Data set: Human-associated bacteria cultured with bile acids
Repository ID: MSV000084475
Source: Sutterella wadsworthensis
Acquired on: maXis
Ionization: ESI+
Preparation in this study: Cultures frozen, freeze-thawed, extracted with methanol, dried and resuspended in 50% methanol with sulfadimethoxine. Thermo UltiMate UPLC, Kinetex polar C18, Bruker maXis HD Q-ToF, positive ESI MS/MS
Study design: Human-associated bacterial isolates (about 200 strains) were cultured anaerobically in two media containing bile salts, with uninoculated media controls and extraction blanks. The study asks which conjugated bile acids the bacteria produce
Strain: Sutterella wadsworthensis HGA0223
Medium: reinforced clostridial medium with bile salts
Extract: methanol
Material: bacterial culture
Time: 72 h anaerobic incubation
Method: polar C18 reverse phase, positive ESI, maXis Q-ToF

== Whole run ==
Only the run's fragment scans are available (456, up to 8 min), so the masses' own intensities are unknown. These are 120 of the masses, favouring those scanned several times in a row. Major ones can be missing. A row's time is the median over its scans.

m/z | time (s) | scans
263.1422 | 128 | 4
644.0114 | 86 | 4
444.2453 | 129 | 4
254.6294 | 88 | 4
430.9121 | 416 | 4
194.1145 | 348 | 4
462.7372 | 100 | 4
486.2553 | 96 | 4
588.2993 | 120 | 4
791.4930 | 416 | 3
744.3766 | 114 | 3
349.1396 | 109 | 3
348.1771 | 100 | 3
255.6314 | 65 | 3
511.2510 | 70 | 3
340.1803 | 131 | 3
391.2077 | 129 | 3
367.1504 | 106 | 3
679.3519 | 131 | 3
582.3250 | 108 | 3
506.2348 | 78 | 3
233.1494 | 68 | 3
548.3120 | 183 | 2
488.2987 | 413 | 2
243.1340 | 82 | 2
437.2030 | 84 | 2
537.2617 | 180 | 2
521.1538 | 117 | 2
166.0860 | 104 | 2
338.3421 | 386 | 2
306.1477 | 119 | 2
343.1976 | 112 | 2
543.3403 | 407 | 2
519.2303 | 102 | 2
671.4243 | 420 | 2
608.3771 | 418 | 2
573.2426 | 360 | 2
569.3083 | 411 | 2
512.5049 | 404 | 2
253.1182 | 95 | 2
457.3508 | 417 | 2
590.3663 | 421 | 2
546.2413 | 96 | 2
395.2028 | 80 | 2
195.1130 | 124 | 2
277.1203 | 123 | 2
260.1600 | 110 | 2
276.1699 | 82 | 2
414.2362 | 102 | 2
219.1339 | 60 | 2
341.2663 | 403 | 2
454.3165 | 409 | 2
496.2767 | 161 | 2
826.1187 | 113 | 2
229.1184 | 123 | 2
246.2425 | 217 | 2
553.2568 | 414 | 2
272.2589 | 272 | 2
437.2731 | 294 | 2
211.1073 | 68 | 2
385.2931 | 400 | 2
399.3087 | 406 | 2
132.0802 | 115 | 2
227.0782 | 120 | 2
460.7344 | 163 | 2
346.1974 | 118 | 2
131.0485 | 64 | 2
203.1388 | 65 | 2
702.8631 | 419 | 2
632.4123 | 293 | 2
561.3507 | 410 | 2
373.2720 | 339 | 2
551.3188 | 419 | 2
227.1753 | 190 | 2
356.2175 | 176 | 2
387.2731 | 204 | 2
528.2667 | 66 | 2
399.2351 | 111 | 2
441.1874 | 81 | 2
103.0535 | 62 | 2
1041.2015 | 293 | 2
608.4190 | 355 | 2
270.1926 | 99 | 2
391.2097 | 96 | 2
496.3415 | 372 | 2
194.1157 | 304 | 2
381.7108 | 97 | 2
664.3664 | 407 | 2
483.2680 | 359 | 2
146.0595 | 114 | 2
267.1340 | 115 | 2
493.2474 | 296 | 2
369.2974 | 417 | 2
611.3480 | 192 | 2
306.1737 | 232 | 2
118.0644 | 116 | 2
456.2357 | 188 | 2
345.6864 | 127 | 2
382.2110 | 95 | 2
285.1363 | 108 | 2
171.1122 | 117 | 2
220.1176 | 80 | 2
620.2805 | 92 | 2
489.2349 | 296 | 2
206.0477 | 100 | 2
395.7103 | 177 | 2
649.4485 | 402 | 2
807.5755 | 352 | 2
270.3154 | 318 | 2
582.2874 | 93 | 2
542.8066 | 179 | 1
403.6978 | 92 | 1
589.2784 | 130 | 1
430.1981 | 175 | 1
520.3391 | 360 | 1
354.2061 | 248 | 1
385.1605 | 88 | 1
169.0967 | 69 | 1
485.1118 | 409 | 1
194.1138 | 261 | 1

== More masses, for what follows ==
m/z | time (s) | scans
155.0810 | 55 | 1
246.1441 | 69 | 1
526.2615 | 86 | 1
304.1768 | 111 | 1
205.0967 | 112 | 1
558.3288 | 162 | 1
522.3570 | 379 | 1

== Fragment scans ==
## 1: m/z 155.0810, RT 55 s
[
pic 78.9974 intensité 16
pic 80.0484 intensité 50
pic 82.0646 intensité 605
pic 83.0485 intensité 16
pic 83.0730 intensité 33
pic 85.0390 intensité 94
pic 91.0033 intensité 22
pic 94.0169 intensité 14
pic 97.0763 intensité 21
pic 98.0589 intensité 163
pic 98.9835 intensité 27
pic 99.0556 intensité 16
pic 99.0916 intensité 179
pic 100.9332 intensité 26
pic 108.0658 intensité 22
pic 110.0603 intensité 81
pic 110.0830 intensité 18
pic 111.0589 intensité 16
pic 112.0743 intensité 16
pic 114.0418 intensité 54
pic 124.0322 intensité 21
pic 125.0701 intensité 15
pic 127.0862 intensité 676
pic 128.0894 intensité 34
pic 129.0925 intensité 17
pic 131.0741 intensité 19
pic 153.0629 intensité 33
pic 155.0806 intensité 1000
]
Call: Likely Cyclo-prolylglycine, O=C1NCC(=O)N2CCCC12 or a close isomer (C7H10N2O2, [M+H]+).
Peak assignments: 82.0646 C5H8N+ (C2H3NO2 lost); 85.0390 C3H5N2O+ (C4H6O lost); 99.0916 C5H11N2+ (C2O2 lost); 110.0603 C6H8NO+ (CH3NO lost); 127.0862 C6H11N2O+ (CO lost); 155.0806 C7H11N2O2+ precursor

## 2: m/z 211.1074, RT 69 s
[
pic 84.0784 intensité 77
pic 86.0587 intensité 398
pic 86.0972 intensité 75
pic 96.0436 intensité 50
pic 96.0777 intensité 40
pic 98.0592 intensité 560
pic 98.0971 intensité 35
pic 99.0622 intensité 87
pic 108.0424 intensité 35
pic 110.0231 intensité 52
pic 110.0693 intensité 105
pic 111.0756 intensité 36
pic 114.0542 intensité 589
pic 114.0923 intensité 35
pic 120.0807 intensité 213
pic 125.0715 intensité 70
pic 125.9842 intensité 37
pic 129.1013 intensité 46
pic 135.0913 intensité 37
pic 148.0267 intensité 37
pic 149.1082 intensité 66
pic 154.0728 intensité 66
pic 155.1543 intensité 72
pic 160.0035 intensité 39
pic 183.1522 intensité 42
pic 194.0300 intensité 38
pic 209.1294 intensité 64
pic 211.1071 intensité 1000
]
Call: [M+H]+ of C10H14N2O3; a weak lead is Cyclic-Pro-hyp, O=C1C2CC(O)CN2C(=O)C2CCCN12 or something close to it. Class: Carboxylic acids and derivatives.
Peak assignments: 86.0972 C5H12N+; 96.0436 C5H6NO+; 98.0592 C5H8NO+; 98.0971 C6H12N+; 110.0231 C5H4NO2+; 114.0542 C5H8NO2+ (C5H7NO lost); 120.0807 C8H10N+ (C2H5NO3 lost); 125.0715 C6H9N2O+ (C4H6O2 lost); 129.1013 C6H13N2O+ (C4H2O2 lost); 135.0913 C8H11N2+ (C2H4O3 lost); 149.1082 C9H13N2+ (CH2O3 lost); 154.0728 C7H10N2O2+•; 211.1071 C10H15N2O3+ precursor

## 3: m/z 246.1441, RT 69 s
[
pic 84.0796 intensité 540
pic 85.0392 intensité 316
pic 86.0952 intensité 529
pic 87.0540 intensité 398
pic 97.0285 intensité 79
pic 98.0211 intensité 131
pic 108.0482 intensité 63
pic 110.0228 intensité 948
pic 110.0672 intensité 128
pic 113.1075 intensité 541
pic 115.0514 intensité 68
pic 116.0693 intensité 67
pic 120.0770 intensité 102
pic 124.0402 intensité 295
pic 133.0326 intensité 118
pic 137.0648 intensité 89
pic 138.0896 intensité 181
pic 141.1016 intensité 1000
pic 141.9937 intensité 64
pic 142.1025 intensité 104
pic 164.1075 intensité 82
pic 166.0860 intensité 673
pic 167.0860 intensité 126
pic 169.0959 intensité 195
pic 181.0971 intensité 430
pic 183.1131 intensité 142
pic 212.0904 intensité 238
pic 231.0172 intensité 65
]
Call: [M+H]+ of C10H19N3O4; a weak lead is Asn-Leu, CC(C)CC(NC(=O)C(N)CC(N)=O)C(=O)O or something close to it. Class: Carboxylic acids and derivatives.
Peak assignments: 85.0392 C3H5N2O+; 97.0285 C5H5O2+; 110.0228 C5H4NO2+; 113.1075 C6H13N2+; 120.0770 C3H10N3O2+; 124.0402 C6H6NO2+; 141.1016 C7H13N2O+; 166.0860 C9H12NO2+; 181.0971 C9H13N2O2+; 183.1131 C9H15N2O2+ (CH5NO2 lost)

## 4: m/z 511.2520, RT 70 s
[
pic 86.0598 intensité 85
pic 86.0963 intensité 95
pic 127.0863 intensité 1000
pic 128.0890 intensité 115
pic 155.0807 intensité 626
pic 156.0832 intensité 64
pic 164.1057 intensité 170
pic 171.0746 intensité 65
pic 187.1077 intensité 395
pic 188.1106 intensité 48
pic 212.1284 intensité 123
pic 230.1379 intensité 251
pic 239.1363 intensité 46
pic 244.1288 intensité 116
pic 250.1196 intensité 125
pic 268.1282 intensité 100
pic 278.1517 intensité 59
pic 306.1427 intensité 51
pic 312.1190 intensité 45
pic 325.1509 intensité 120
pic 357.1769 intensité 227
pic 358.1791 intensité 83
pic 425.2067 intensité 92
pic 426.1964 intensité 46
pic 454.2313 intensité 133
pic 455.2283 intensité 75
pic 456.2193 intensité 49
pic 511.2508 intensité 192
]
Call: [M+H]+ of C22H34N6O8; a weak lead is CC(NC(=O)C1CCCN1C(=O)CNC(=O)C1CC(O)CN1C(=O)C1CCCN1C(=O)CN)C(=O)O or something close to it. Class: Polypeptides.
Peak assignments: 86.0598 C4H8NO+; 86.0963 C5H12N+; 127.0863 C6H11N2O+; 155.0807 C7H11N2O2+; 164.1057 C8H12N4+•; 187.1077 C8H15N2O3+; 212.1284 C11H18NO3+; 230.1379 C11H20NO4+; 244.1288 C10H18N3O4+; 268.1282 C12H18N3O4+; 312.1190 C13H18N3O6+; 325.1509 C14H21N4O5+; 357.1769 C15H25N4O6+; 426.1964 C18H28N5O7+ (C4H7NO lost); 454.2313 C20H32N5O7+ (C2H3NO lost); 511.2508 C22H35N6O8+ precursor

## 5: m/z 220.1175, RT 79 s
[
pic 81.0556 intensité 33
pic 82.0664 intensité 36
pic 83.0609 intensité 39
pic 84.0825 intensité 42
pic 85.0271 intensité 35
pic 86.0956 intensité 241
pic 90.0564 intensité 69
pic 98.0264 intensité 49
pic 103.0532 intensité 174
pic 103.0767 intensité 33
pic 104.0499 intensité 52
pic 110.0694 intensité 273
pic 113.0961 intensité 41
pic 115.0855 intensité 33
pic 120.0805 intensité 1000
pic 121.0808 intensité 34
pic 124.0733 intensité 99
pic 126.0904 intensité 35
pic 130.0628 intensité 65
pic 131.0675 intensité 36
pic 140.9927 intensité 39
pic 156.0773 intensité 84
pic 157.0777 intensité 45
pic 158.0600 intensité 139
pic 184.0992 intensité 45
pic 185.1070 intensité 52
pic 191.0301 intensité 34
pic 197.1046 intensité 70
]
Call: [M+H]+ of C9H17NO5, probably pantothenic acid, CC(C)(CO)C(O)C(=O)NCCC(=O)O. This scan alone may not settle the call.
Peak assignments: 86.0956 C5H12N+; 104.0499 C7H6N+; 113.0961 C7H13O+; 120.0805 C8H10N+
Ranked candidates for C9H17NO5 [M+H]+: pantothenic acid, CC(C)(CO)C(O)C(=O)NCCC(=O)O (0.83); other (0.17)

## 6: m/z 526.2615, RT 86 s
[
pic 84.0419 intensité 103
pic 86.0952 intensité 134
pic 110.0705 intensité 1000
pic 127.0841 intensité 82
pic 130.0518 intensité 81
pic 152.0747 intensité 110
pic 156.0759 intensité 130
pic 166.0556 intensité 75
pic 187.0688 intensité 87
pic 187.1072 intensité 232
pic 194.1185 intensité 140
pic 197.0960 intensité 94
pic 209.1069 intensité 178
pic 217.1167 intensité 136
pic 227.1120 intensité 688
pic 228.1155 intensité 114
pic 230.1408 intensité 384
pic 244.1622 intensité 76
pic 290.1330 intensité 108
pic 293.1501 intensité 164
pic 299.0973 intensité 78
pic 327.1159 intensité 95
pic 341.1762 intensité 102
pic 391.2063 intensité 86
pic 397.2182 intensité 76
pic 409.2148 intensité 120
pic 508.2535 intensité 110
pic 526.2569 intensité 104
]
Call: [M+H]+ of C22H35N7O8; a weak lead is CC(C)CC(NC(=O)CNC(=O)C(N)CCC(=O)O)C(=O)NC(Cc1cnc[nH]1)C(=O)NC(C)C(=O)O or something close to it.
Peak assignments: 110.0705 C5H8N3+; 156.0759 C6H10N3O2+; 187.1072 C8H15N2O3+; 194.1185 C11H16NO2+; 197.0960 C14H13O+; 209.1069 C14H13N2+; 227.1120 C8H19O7+; 230.1408 C12H16N5+; 293.1501 C15H21N2O4+; 391.2063 C17H31N2O8+; 397.2182 C17H29N6O5+; 508.2535 C22H34N7O7+ (H2O lost); 526.2569 C22H36N7O8+ precursor
Ranked candidates for C22H35N7O8 [M+H]+: CC(C)CC(NC(=O)CNC(=O)C(N)CCC(=O)O)C(=O)NC(Cc1cnc[nH]1)C(=O)NC(C)C(=O)O (0.12); other (0.88)

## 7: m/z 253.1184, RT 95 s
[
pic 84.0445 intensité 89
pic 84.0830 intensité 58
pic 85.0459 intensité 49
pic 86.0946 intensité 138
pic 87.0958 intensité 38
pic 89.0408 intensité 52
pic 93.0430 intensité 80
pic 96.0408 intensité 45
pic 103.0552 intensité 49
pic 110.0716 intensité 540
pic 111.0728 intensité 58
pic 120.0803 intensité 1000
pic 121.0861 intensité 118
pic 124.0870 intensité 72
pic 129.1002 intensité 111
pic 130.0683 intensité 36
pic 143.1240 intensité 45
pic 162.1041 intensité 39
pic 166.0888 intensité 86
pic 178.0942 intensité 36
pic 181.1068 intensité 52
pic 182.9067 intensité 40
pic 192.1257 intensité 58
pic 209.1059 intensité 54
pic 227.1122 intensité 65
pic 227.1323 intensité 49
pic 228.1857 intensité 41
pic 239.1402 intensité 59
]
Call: [M+H]+ of C12H16N2O4; a weak lead is Ser-phe, NC(CO)C(=O)NC(Cc1ccccc1)C(=O)O or something close to it. Class: Carboxylic acids and derivatives.
Peak assignments: 84.0445 C4H6NO+; 103.0552 C8H7+; 120.0803 C8H10N+
Ranked candidates for C12H16N2O4 [M+H]+: Ser-phe, NC(CO)C(=O)NC(Cc1ccccc1)C(=O)O (0.27); H-Phe-Ser-OH, NC(Cc1ccccc1)C(=O)NC(CO)C(=O)O (0.05); other (0.68)

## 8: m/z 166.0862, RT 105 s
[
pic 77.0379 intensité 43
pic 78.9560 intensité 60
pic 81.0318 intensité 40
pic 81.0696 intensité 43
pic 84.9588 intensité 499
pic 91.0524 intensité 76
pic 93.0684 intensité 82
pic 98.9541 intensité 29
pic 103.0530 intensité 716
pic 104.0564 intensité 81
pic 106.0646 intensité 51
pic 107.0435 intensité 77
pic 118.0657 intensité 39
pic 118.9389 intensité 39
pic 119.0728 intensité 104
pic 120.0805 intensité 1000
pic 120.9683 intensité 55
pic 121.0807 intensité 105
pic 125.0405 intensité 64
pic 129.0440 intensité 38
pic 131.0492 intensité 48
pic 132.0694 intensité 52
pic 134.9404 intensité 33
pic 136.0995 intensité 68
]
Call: [M+H]+ of C9H11NO2, probably Phenylalanine, NC(Cc1ccccc1)C(=O)O.

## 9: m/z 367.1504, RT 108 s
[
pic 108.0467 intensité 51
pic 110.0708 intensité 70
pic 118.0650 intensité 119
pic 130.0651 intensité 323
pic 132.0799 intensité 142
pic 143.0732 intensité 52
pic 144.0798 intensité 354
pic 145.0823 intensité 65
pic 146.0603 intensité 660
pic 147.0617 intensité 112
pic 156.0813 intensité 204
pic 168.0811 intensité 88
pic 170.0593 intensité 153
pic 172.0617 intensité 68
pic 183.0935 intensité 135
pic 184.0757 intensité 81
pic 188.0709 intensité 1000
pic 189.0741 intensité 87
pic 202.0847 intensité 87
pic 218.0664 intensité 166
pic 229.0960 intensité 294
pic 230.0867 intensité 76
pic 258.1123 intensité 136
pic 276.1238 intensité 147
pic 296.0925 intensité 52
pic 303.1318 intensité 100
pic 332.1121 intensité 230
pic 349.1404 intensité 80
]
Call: C17H22N2O7, [M+H]+: 1-beta-D-Glucopyranosyl-L-tryptophan or an isomer (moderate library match). NC(Cc1cn(C2OC(CO)C(O)C(O)C2O)c2ccccc12)C(=O)O.
Peak assignments: 118.0650 C8H8N+; 130.0651 C9H8N+; 132.0799 C9H10N+; 144.0798 C10H10N+; 146.0603 C9H8NO+; 156.0813 C11H10N+; 168.0811 C12H10N+; 170.0593 C11H8NO+; 184.0757 C12H10NO+; 188.0709 C11H10NO2+; 218.0664 C8H12NO6+; 229.0960 C13H13N2O2+; 258.1123 C15H16NO3+; 276.1238 C15H18NO4+ (C2H5NO3 lost); 332.1121 C17H18NO6+ (H2O + NH3 lost)

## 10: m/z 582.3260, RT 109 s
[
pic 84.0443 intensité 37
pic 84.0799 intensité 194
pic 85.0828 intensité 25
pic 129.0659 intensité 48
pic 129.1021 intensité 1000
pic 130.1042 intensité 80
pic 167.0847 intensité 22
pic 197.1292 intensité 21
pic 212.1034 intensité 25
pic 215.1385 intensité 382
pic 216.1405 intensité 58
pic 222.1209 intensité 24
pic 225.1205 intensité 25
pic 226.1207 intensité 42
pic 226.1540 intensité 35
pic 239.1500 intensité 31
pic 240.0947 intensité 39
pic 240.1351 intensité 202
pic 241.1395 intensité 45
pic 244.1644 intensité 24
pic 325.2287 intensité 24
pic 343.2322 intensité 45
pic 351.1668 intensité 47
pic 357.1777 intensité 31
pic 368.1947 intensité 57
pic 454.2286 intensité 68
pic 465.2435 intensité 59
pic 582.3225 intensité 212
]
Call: Likely formula C26H43N7O8 ([M+H]+, ion C26H44N7O8+). Class: Polypeptides.
Peak assignments: 84.0799 C5H10N+; 129.0659 C5H9N2O2+; 129.1021 C6H13N2O+; 215.1385 C10H19N2O3+; 240.1351 C11H18N3O3+; 351.1668 C16H23N4O5+; 454.2286 C20H32N5O7+; 465.2435 C21H33N6O6+; 582.3225 C26H44N7O8+ precursor

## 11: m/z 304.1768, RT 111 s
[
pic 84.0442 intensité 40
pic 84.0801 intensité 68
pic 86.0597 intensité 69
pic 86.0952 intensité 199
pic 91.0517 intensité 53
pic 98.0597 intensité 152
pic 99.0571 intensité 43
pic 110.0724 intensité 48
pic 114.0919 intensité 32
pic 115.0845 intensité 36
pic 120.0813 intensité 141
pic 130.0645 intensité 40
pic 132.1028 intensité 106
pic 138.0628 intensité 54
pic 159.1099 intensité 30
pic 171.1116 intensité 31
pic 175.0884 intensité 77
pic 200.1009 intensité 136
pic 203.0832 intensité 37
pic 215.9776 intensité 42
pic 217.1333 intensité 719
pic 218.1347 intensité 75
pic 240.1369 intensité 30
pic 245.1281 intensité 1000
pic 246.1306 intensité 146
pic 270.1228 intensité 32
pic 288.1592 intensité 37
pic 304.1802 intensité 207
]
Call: Likely N=C(N)NCCCC1NC(=O)C(Cc2ccccc2)NC1=O or a close isomer (C15H21N5O2, [M+H]+). Class: Carboxylic acids and derivatives.
Peak assignments: 84.0442 C4H6NO+; 84.0801 C5H10N+; 86.0597 C4H8NO+; 98.0597 C5H8NO+; 120.0813 C8H10N+; 130.0645 C9H8N+; 132.1028 C6H14NO2+; 217.1333 C13H17N2O+ (C2H5N3O lost); 245.1281 C14H17N2O2+ (CH5N3 lost); 304.1802 C15H22N5O2+ precursor

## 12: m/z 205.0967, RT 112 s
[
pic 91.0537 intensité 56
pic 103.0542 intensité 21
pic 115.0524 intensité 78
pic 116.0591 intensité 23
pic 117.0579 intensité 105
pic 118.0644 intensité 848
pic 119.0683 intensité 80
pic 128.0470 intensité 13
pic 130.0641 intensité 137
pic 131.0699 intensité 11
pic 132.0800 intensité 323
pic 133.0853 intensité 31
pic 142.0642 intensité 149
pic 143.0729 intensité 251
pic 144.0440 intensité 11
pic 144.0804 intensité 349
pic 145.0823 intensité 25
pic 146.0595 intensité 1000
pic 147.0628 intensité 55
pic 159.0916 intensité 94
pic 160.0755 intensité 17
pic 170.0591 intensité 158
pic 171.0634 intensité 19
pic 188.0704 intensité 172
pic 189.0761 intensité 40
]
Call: [M+H]+, C11H12N2O2, NC(Cc1c[nH]c2ccccc12)C(=O)O, Tryptophan [level 2]. Compound class: Indoles and derivatives.
Peak assignments: 91.0537 C7H7+; 117.0579 C8H7N+•; 118.0644 C8H8N+ (C3H5NO2 lost); 130.0641 C9H8N+ indolylmethyl (quinolinium); 132.0800 C9H10N+ (C2H3NO2 lost); 142.0642 C10H8N+ (CH5NO2 lost); 143.0729 C10H9N+•; 144.0804 C10H10N+ (CH3NO2 lost); 146.0595 C9H8NO+ (C2H5NO lost); 159.0916 C10H11N2+ tryptophan immonium; 170.0591 C11H8NO+ (H2O + NH3 lost); 188.0704 C11H10NO2+ (NH3 lost)

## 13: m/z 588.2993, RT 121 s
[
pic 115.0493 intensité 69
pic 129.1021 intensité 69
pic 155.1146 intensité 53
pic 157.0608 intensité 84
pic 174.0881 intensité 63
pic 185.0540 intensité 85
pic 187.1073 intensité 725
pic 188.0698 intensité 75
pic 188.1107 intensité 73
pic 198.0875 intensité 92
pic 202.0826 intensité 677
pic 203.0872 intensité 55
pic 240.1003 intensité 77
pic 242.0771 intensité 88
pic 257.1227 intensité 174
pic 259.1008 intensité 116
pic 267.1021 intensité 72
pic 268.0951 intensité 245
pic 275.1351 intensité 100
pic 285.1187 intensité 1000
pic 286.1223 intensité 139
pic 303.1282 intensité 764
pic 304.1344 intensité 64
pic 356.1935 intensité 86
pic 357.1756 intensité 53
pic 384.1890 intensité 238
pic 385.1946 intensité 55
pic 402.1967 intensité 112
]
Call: Likely formula C24H41N7O10 ([M+H]+, ion C24H42N7O10+). Class: Carboxylic acids and derivatives.
Peak assignments: 115.0493 C4H7N2O2+; 129.1021 C6H13N2O+; 157.0608 C6H9N2O3+; 174.0881 C6H12N3O3+; 187.1073 C8H15N2O3+; 188.0698 C11H10NO2+; 198.0875 C8H12N3O3+; 257.1227 C9H21O8+; 267.1021 C17H15O3+; 268.0951 C12H10N7O+; 275.1351 C10H19N4O5+; 402.1967 C16H28N5O7+

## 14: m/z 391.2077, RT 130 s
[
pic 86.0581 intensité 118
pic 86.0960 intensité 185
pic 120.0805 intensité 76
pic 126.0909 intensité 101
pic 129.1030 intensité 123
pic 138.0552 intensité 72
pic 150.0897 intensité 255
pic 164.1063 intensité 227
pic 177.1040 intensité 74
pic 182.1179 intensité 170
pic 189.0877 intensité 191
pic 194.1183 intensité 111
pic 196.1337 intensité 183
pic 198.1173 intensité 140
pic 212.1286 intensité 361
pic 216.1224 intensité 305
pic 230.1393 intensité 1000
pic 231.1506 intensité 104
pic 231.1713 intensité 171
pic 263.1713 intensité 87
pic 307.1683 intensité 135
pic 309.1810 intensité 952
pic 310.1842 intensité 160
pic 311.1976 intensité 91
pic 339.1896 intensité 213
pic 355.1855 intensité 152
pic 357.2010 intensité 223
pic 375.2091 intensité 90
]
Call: Likely formula C17H30N2O8 ([M+H]+, ion C17H31N2O8+). This scan alone may not settle the call.
Peak assignments: 86.0960 C5H12N+; 120.0805 C8H10N+; 126.0909 C7H12NO+; 129.1030 C6H13N2O+; 138.0552 C7H8NO2+; 164.1063 C10H14NO+; 182.1179 C10H16NO2+; 189.0877 C7H13N2O4+; 194.1183 C11H16NO2+; 196.1337 C11H18NO2+; 212.1286 C11H18NO3+; 216.1224 C10H18NO4+; 230.1393 C11H20NO4+; 231.1713 C11H23N2O3+; 309.1810 C16H25N2O4+; 311.1976 C16H27N2O4+ (CH4O4 lost); 355.1855 C17H27N2O6+ (2 H2O lost)

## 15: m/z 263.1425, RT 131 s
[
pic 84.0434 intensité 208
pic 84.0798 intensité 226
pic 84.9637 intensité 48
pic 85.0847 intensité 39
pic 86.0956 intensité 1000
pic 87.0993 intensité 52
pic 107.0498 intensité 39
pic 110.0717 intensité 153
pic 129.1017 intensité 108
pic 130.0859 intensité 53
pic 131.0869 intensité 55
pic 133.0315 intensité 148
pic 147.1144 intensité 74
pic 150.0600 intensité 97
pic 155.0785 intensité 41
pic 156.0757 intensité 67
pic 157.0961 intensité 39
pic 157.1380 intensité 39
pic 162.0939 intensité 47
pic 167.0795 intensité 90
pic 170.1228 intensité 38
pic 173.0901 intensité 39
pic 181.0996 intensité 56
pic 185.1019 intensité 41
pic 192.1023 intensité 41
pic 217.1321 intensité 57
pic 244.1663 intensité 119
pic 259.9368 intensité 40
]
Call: Likely formula C11H22N2O3S ([M+H]+, ion C11H23N2O3S+). Class: Carboxylic acids and derivatives. This scan alone may not settle the call.
Peak assignments: 84.0798 C5H10N+; 86.0956 C5H12N+; 129.1017 C6H13N2O+; 130.0859 C6H12NO2+; 133.0315 C5H9O2S+; 162.0939 C7H16NOS+; 181.0996 C6H17N2O2S+ (C5H6O lost)

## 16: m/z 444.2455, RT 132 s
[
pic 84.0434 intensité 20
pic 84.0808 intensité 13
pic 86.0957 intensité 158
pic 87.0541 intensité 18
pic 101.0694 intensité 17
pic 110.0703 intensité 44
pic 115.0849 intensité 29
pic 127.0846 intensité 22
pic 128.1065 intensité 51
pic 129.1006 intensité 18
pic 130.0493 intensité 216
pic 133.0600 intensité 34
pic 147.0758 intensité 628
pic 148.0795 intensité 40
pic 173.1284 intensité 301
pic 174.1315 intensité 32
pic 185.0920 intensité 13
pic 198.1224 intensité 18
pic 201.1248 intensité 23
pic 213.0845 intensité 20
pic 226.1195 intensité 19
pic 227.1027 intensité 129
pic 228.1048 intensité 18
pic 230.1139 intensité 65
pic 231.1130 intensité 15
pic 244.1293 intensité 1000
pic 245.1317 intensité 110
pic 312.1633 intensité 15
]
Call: Likely formula C19H33N5O7 ([M+H]+, ion C19H34N5O7+).
Peak assignments: 86.0957 C5H12N+; 110.0703 C5H8N3+; 128.1065 C7H14NO+; 130.0493 C5H8NO3+; 147.0758 C5H11N2O3+; 173.1284 C8H17N2O2+; 227.1027 C10H15N2O4+; 230.1139 C9H16N3O4+; 244.1293 C10H18N3O4+
Ranked candidates for C19H33N5O7 [M+H]+: CCC(C)C(NC(=O)C(N)CO)C(=O)N1CCCC1C(=O)NC(CCC(N)=O)C(=O)O (in silico) (0.13); CC(C)CC(NC(=O)C(N)CO)C(=O)N1CCCC1C(=O)NC(CCC(N)=O)C(=O)O (in silico) (0.06); other (0.81)

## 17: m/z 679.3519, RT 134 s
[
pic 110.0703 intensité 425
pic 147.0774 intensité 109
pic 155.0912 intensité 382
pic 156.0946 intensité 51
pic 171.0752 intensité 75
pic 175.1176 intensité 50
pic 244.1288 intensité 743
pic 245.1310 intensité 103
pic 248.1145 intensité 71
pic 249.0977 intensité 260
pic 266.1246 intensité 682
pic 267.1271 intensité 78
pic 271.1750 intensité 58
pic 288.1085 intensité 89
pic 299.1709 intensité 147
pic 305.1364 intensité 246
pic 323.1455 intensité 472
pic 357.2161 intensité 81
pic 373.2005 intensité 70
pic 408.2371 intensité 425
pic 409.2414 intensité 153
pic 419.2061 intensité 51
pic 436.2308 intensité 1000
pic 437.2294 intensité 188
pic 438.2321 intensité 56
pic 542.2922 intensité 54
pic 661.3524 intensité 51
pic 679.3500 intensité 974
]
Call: Likely formula C29H46N10O9 ([M+H]+, ion C29H47N10O9+). Class: Polypeptides.
Peak assignments: 110.0703 C5H8N3+; 244.1288 C10H18N3O4+; 248.1145 C11H14N5O2+; 305.1364 C13H17N6O3+; 542.2922 C23H40N7O8+; 679.3500 C29H47N10O9+ precursor
Ranked candidates for C29H46N10O9 [M+H]+: CC(C)CC(NC(=O)CNC(=O)C(CCC(N)=O)NC(=O)C(N)Cc1cnc[nH]1)C(=O)N1CCCC1C(=O)NC(CCC(N)=O)C(=O)O (0.46); CCC(C)C(NC(=O)CNC(=O)C(CCC(N)=O)NC(=O)C(N)Cc1cnc[nH]1)C(=O)N1CCCC1C(=O)NC(CCC(N)=O)C(=O)O (in silico) (0.05); other (0.49)

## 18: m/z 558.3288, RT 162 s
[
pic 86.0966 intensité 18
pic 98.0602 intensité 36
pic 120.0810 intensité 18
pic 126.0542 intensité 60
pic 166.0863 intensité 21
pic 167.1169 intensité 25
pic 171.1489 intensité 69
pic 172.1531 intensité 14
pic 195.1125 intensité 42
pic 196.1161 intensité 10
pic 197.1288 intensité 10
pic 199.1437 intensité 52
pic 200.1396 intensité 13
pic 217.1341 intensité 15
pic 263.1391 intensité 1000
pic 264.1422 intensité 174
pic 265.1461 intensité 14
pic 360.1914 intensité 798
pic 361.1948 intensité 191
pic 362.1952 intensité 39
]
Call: Likely CC(C)C(N)C(=O)NC(C(=O)N1CCCC1C(=O)N1CCCC1C(=O)NC(Cc1ccccc1)C(=O)O)C(C)C or a close isomer (C29H43N5O6, [M+H]+). Class: Polypeptides.
Peak assignments: 126.0542 C6H8NO2+; 171.1489 C9H19N2O+; 195.1125 C10H15N2O2+; 199.1437 C10H19N2O2+; 263.1391 C14H19N2O3+; 360.1914 C19H26N3O4+

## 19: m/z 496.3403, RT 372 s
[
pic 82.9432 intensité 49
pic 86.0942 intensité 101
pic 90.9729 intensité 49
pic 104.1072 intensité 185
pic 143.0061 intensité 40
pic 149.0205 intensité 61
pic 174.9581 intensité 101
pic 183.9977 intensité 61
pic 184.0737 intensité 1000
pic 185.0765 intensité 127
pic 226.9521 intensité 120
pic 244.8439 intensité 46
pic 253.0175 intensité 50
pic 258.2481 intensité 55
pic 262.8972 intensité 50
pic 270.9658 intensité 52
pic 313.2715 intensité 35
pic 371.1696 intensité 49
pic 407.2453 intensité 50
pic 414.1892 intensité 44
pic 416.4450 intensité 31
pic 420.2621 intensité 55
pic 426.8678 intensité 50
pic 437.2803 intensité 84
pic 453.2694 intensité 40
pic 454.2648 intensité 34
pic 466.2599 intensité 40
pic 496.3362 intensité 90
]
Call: Level 3: LPC 16:0 | C24H50NO7P | [M+H]+. The spectrum gives chain length, not branching or attachment site.
Peak assignments: 104.1072 C5H14NO+; 184.0737 C5H15NO4P+; 496.3362 C24H51NO7P+ precursor

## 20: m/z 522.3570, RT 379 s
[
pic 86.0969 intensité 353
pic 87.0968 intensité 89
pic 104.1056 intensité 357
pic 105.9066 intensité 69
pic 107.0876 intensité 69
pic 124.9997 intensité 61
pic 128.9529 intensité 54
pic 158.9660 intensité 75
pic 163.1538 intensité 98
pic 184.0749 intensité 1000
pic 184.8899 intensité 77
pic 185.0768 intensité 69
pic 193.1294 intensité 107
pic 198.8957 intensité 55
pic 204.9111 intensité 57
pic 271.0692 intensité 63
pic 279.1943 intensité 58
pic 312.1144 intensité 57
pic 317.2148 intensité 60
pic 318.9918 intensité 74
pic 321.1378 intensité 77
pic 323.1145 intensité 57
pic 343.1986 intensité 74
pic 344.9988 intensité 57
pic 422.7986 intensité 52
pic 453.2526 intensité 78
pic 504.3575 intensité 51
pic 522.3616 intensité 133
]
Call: lysophosphatidylcholine; LPC 18:1; C26H52NO7P; [M+H]+. The chain is known only by its carbons and double bonds.
Peak assignments: 86.0969 C5H12N+; 124.9997 C2H6O4P+; 184.0749 C12H10NO+; 279.1943 C17H27O3+; 522.3616 C26H53NO7P+ precursor

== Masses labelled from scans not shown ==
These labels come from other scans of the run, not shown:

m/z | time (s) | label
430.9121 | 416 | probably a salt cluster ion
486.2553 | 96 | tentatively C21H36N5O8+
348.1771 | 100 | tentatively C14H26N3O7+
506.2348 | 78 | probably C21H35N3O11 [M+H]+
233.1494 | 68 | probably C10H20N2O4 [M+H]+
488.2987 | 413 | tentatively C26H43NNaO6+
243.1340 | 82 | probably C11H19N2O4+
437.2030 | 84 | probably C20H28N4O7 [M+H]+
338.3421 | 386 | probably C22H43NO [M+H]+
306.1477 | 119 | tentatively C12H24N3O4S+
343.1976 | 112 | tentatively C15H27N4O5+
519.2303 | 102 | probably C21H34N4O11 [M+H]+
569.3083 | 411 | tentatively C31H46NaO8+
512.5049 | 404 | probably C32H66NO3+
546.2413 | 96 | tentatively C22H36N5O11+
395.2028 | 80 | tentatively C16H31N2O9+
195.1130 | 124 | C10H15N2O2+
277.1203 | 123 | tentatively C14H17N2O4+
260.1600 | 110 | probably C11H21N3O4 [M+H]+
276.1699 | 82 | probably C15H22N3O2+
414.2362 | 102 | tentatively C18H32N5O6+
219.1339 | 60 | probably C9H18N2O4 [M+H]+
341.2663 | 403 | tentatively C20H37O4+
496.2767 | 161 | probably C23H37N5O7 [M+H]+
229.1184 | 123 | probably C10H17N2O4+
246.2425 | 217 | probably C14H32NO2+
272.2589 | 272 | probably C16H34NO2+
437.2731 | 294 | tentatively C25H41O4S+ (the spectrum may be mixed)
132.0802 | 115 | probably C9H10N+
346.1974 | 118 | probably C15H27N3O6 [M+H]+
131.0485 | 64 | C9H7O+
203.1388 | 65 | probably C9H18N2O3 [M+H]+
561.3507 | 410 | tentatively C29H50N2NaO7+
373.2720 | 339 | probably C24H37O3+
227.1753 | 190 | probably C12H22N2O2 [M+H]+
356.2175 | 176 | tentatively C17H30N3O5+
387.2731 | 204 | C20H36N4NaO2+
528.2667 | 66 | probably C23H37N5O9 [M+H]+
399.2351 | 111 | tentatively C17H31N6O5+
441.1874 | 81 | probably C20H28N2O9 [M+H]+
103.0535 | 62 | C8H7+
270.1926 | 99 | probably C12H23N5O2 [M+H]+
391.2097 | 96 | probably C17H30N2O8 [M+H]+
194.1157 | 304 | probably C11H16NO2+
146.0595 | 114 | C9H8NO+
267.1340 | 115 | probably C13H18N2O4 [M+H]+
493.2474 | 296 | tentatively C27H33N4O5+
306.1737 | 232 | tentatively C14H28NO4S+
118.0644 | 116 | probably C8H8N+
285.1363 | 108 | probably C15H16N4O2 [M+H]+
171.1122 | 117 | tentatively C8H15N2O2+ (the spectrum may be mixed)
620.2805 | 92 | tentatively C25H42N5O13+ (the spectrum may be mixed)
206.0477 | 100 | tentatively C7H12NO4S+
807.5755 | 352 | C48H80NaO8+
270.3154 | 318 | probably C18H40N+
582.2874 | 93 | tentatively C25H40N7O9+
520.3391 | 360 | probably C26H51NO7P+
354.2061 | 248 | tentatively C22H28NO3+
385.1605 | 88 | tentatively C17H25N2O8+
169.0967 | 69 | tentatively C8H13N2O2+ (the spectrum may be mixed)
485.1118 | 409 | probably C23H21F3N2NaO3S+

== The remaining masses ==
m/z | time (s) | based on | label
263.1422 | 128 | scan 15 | probably C11H22N2O3S [M+H]+
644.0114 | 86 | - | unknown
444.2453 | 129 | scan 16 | probably C19H33N5O7 [M+H]+
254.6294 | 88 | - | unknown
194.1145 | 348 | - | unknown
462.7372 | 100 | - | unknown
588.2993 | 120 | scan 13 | probably C24H41N7O10 [M+H]+
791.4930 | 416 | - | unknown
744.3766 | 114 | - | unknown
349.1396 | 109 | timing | probably [M+H-H2O]+ of the molecule that gives 367.1504 (tentatively 1-beta-D-Glucopyranosyl-L-tryptophan or an isomer)
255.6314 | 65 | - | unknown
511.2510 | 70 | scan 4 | tentatively CC(NC(=O)C1CCCN1C(=O)CNC(=O)C1CC(O)CN1C(=O)C1CCCN1C(=O)CN)C(=O)O or an isomer, C22H34N6O8 [M+H]+
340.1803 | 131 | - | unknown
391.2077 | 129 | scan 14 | probably C17H30N2O8 [M+H]+
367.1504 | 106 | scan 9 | tentatively 1-beta-D-Glucopyranosyl-L-tryptophan or an isomer, C17H22N2O7 [M+H]+
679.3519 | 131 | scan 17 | probably C29H46N10O9 [M+H]+
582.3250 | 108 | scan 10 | probably C26H43N7O8 [M+H]+
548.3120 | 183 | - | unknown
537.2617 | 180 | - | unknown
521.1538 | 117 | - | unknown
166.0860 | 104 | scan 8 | likely Phenylalanine, C9H11NO2 [M+H]+
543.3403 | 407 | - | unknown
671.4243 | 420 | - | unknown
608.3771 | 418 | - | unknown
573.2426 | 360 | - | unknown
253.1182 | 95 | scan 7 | tentatively Ser-phe or an isomer, C12H16N2O4 [M+H]+
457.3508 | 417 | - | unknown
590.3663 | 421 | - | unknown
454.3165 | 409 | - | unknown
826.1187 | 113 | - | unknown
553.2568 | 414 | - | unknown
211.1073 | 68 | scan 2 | tentatively Cyclic-Pro-hyp or an isomer, C10H14N2O3 [M+H]+
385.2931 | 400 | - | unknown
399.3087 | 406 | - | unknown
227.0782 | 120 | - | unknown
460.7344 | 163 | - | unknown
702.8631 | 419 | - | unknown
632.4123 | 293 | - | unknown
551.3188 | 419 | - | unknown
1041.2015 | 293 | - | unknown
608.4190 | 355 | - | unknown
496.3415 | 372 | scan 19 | LPC 16:0, C24H50NO7P [M+H]+
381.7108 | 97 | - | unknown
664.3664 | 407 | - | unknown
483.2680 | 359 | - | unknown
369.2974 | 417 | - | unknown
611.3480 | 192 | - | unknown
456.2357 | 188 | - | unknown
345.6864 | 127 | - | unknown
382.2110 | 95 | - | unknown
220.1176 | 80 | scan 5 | likely pantothenic acid, C9H17NO5 [M+H]+
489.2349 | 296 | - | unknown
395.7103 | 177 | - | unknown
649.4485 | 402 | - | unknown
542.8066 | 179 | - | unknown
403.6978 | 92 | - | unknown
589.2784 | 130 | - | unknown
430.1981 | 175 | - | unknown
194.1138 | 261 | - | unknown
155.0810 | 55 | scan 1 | likely Cyclo-prolylglycine or an isomer, C7H10N2O2 [M+H]+
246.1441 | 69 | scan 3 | tentatively Asn-Leu or an isomer, C10H19N3O4 [M+H]+
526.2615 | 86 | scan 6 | tentatively CC(C)CC(NC(=O)CNC(=O)C(N)CCC(=O)O)C(=O)NC(Cc1cnc[nH]1)C(=O)NC(C)C(=O)O or an isomer, C22H35N7O8 [M+H]+
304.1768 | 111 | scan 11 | likely N=C(N)NCCCC1NC(=O)C(Cc2ccccc2)NC1=O or an isomer, C15H21N5O2 [M+H]+
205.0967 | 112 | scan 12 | putatively Tryptophan, C11H12N2O2 [M+H]+
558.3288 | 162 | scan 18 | likely CC(C)C(N)C(=O)NC(C(=O)N1CCCC1C(=O)N1CCCC1C(=O)NC(Cc1ccccc1)C(=O)O)C(C)C or an isomer, C29H43N5O6 [M+H]+
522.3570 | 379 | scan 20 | LPC 18:1, C26H52NO7P [M+H]+

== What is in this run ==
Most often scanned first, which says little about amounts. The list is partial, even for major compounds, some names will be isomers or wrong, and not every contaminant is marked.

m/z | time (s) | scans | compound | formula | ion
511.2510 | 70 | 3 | tentatively CC(NC(=O)C1CCCN1C(=O)CNC(=O)C1CC(O)CN1C(=O)C1CCCN1C(=O)CN)C(=O)O or an isomer | C22H34N6O8 | [M+H]+
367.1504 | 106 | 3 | tentatively 1-beta-D-Glucopyranosyl-L-tryptophan or an isomer | C17H22N2O7 | [M+H]+
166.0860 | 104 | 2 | likely Phenylalanine | C9H11NO2 | [M+H]+
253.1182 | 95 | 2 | tentatively Ser-phe or an isomer | C12H16N2O4 | [M+H]+
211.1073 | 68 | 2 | tentatively Cyclic-Pro-hyp or an isomer | C10H14N2O3 | [M+H]+
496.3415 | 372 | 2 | LPC 16:0 | C24H50NO7P | [M+H]+
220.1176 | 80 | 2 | likely pantothenic acid | C9H17NO5 | [M+H]+
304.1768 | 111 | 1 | likely N=C(N)NCCCC1NC(=O)C(Cc2ccccc2)NC1=O or an isomer | C15H21N5O2 | [M+H]+
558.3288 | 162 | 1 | likely CC(C)C(N)C(=O)NC(C(=O)N1CCCC1C(=O)N1CCCC1C(=O)NC(Cc1ccccc1)C(=O)O)C(C)C or an isomer | C29H43N5O6 | [M+H]+
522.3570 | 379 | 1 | LPC 18:1 | C26H52NO7P | [M+H]+
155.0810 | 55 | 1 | likely Cyclo-prolylglycine or an isomer | C7H10N2O2 | [M+H]+
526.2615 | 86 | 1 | tentatively CC(C)CC(NC(=O)CNC(=O)C(N)CCC(=O)O)C(=O)NC(Cc1cnc[nH]1)C(=O)NC(C)C(=O)O or an isomer | C22H35N7O8 | [M+H]+
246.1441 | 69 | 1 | tentatively Asn-Leu or an isomer | C10H19N3O4 | [M+H]+
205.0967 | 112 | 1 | putatively Tryptophan | C11H12N2O2 | [M+H]+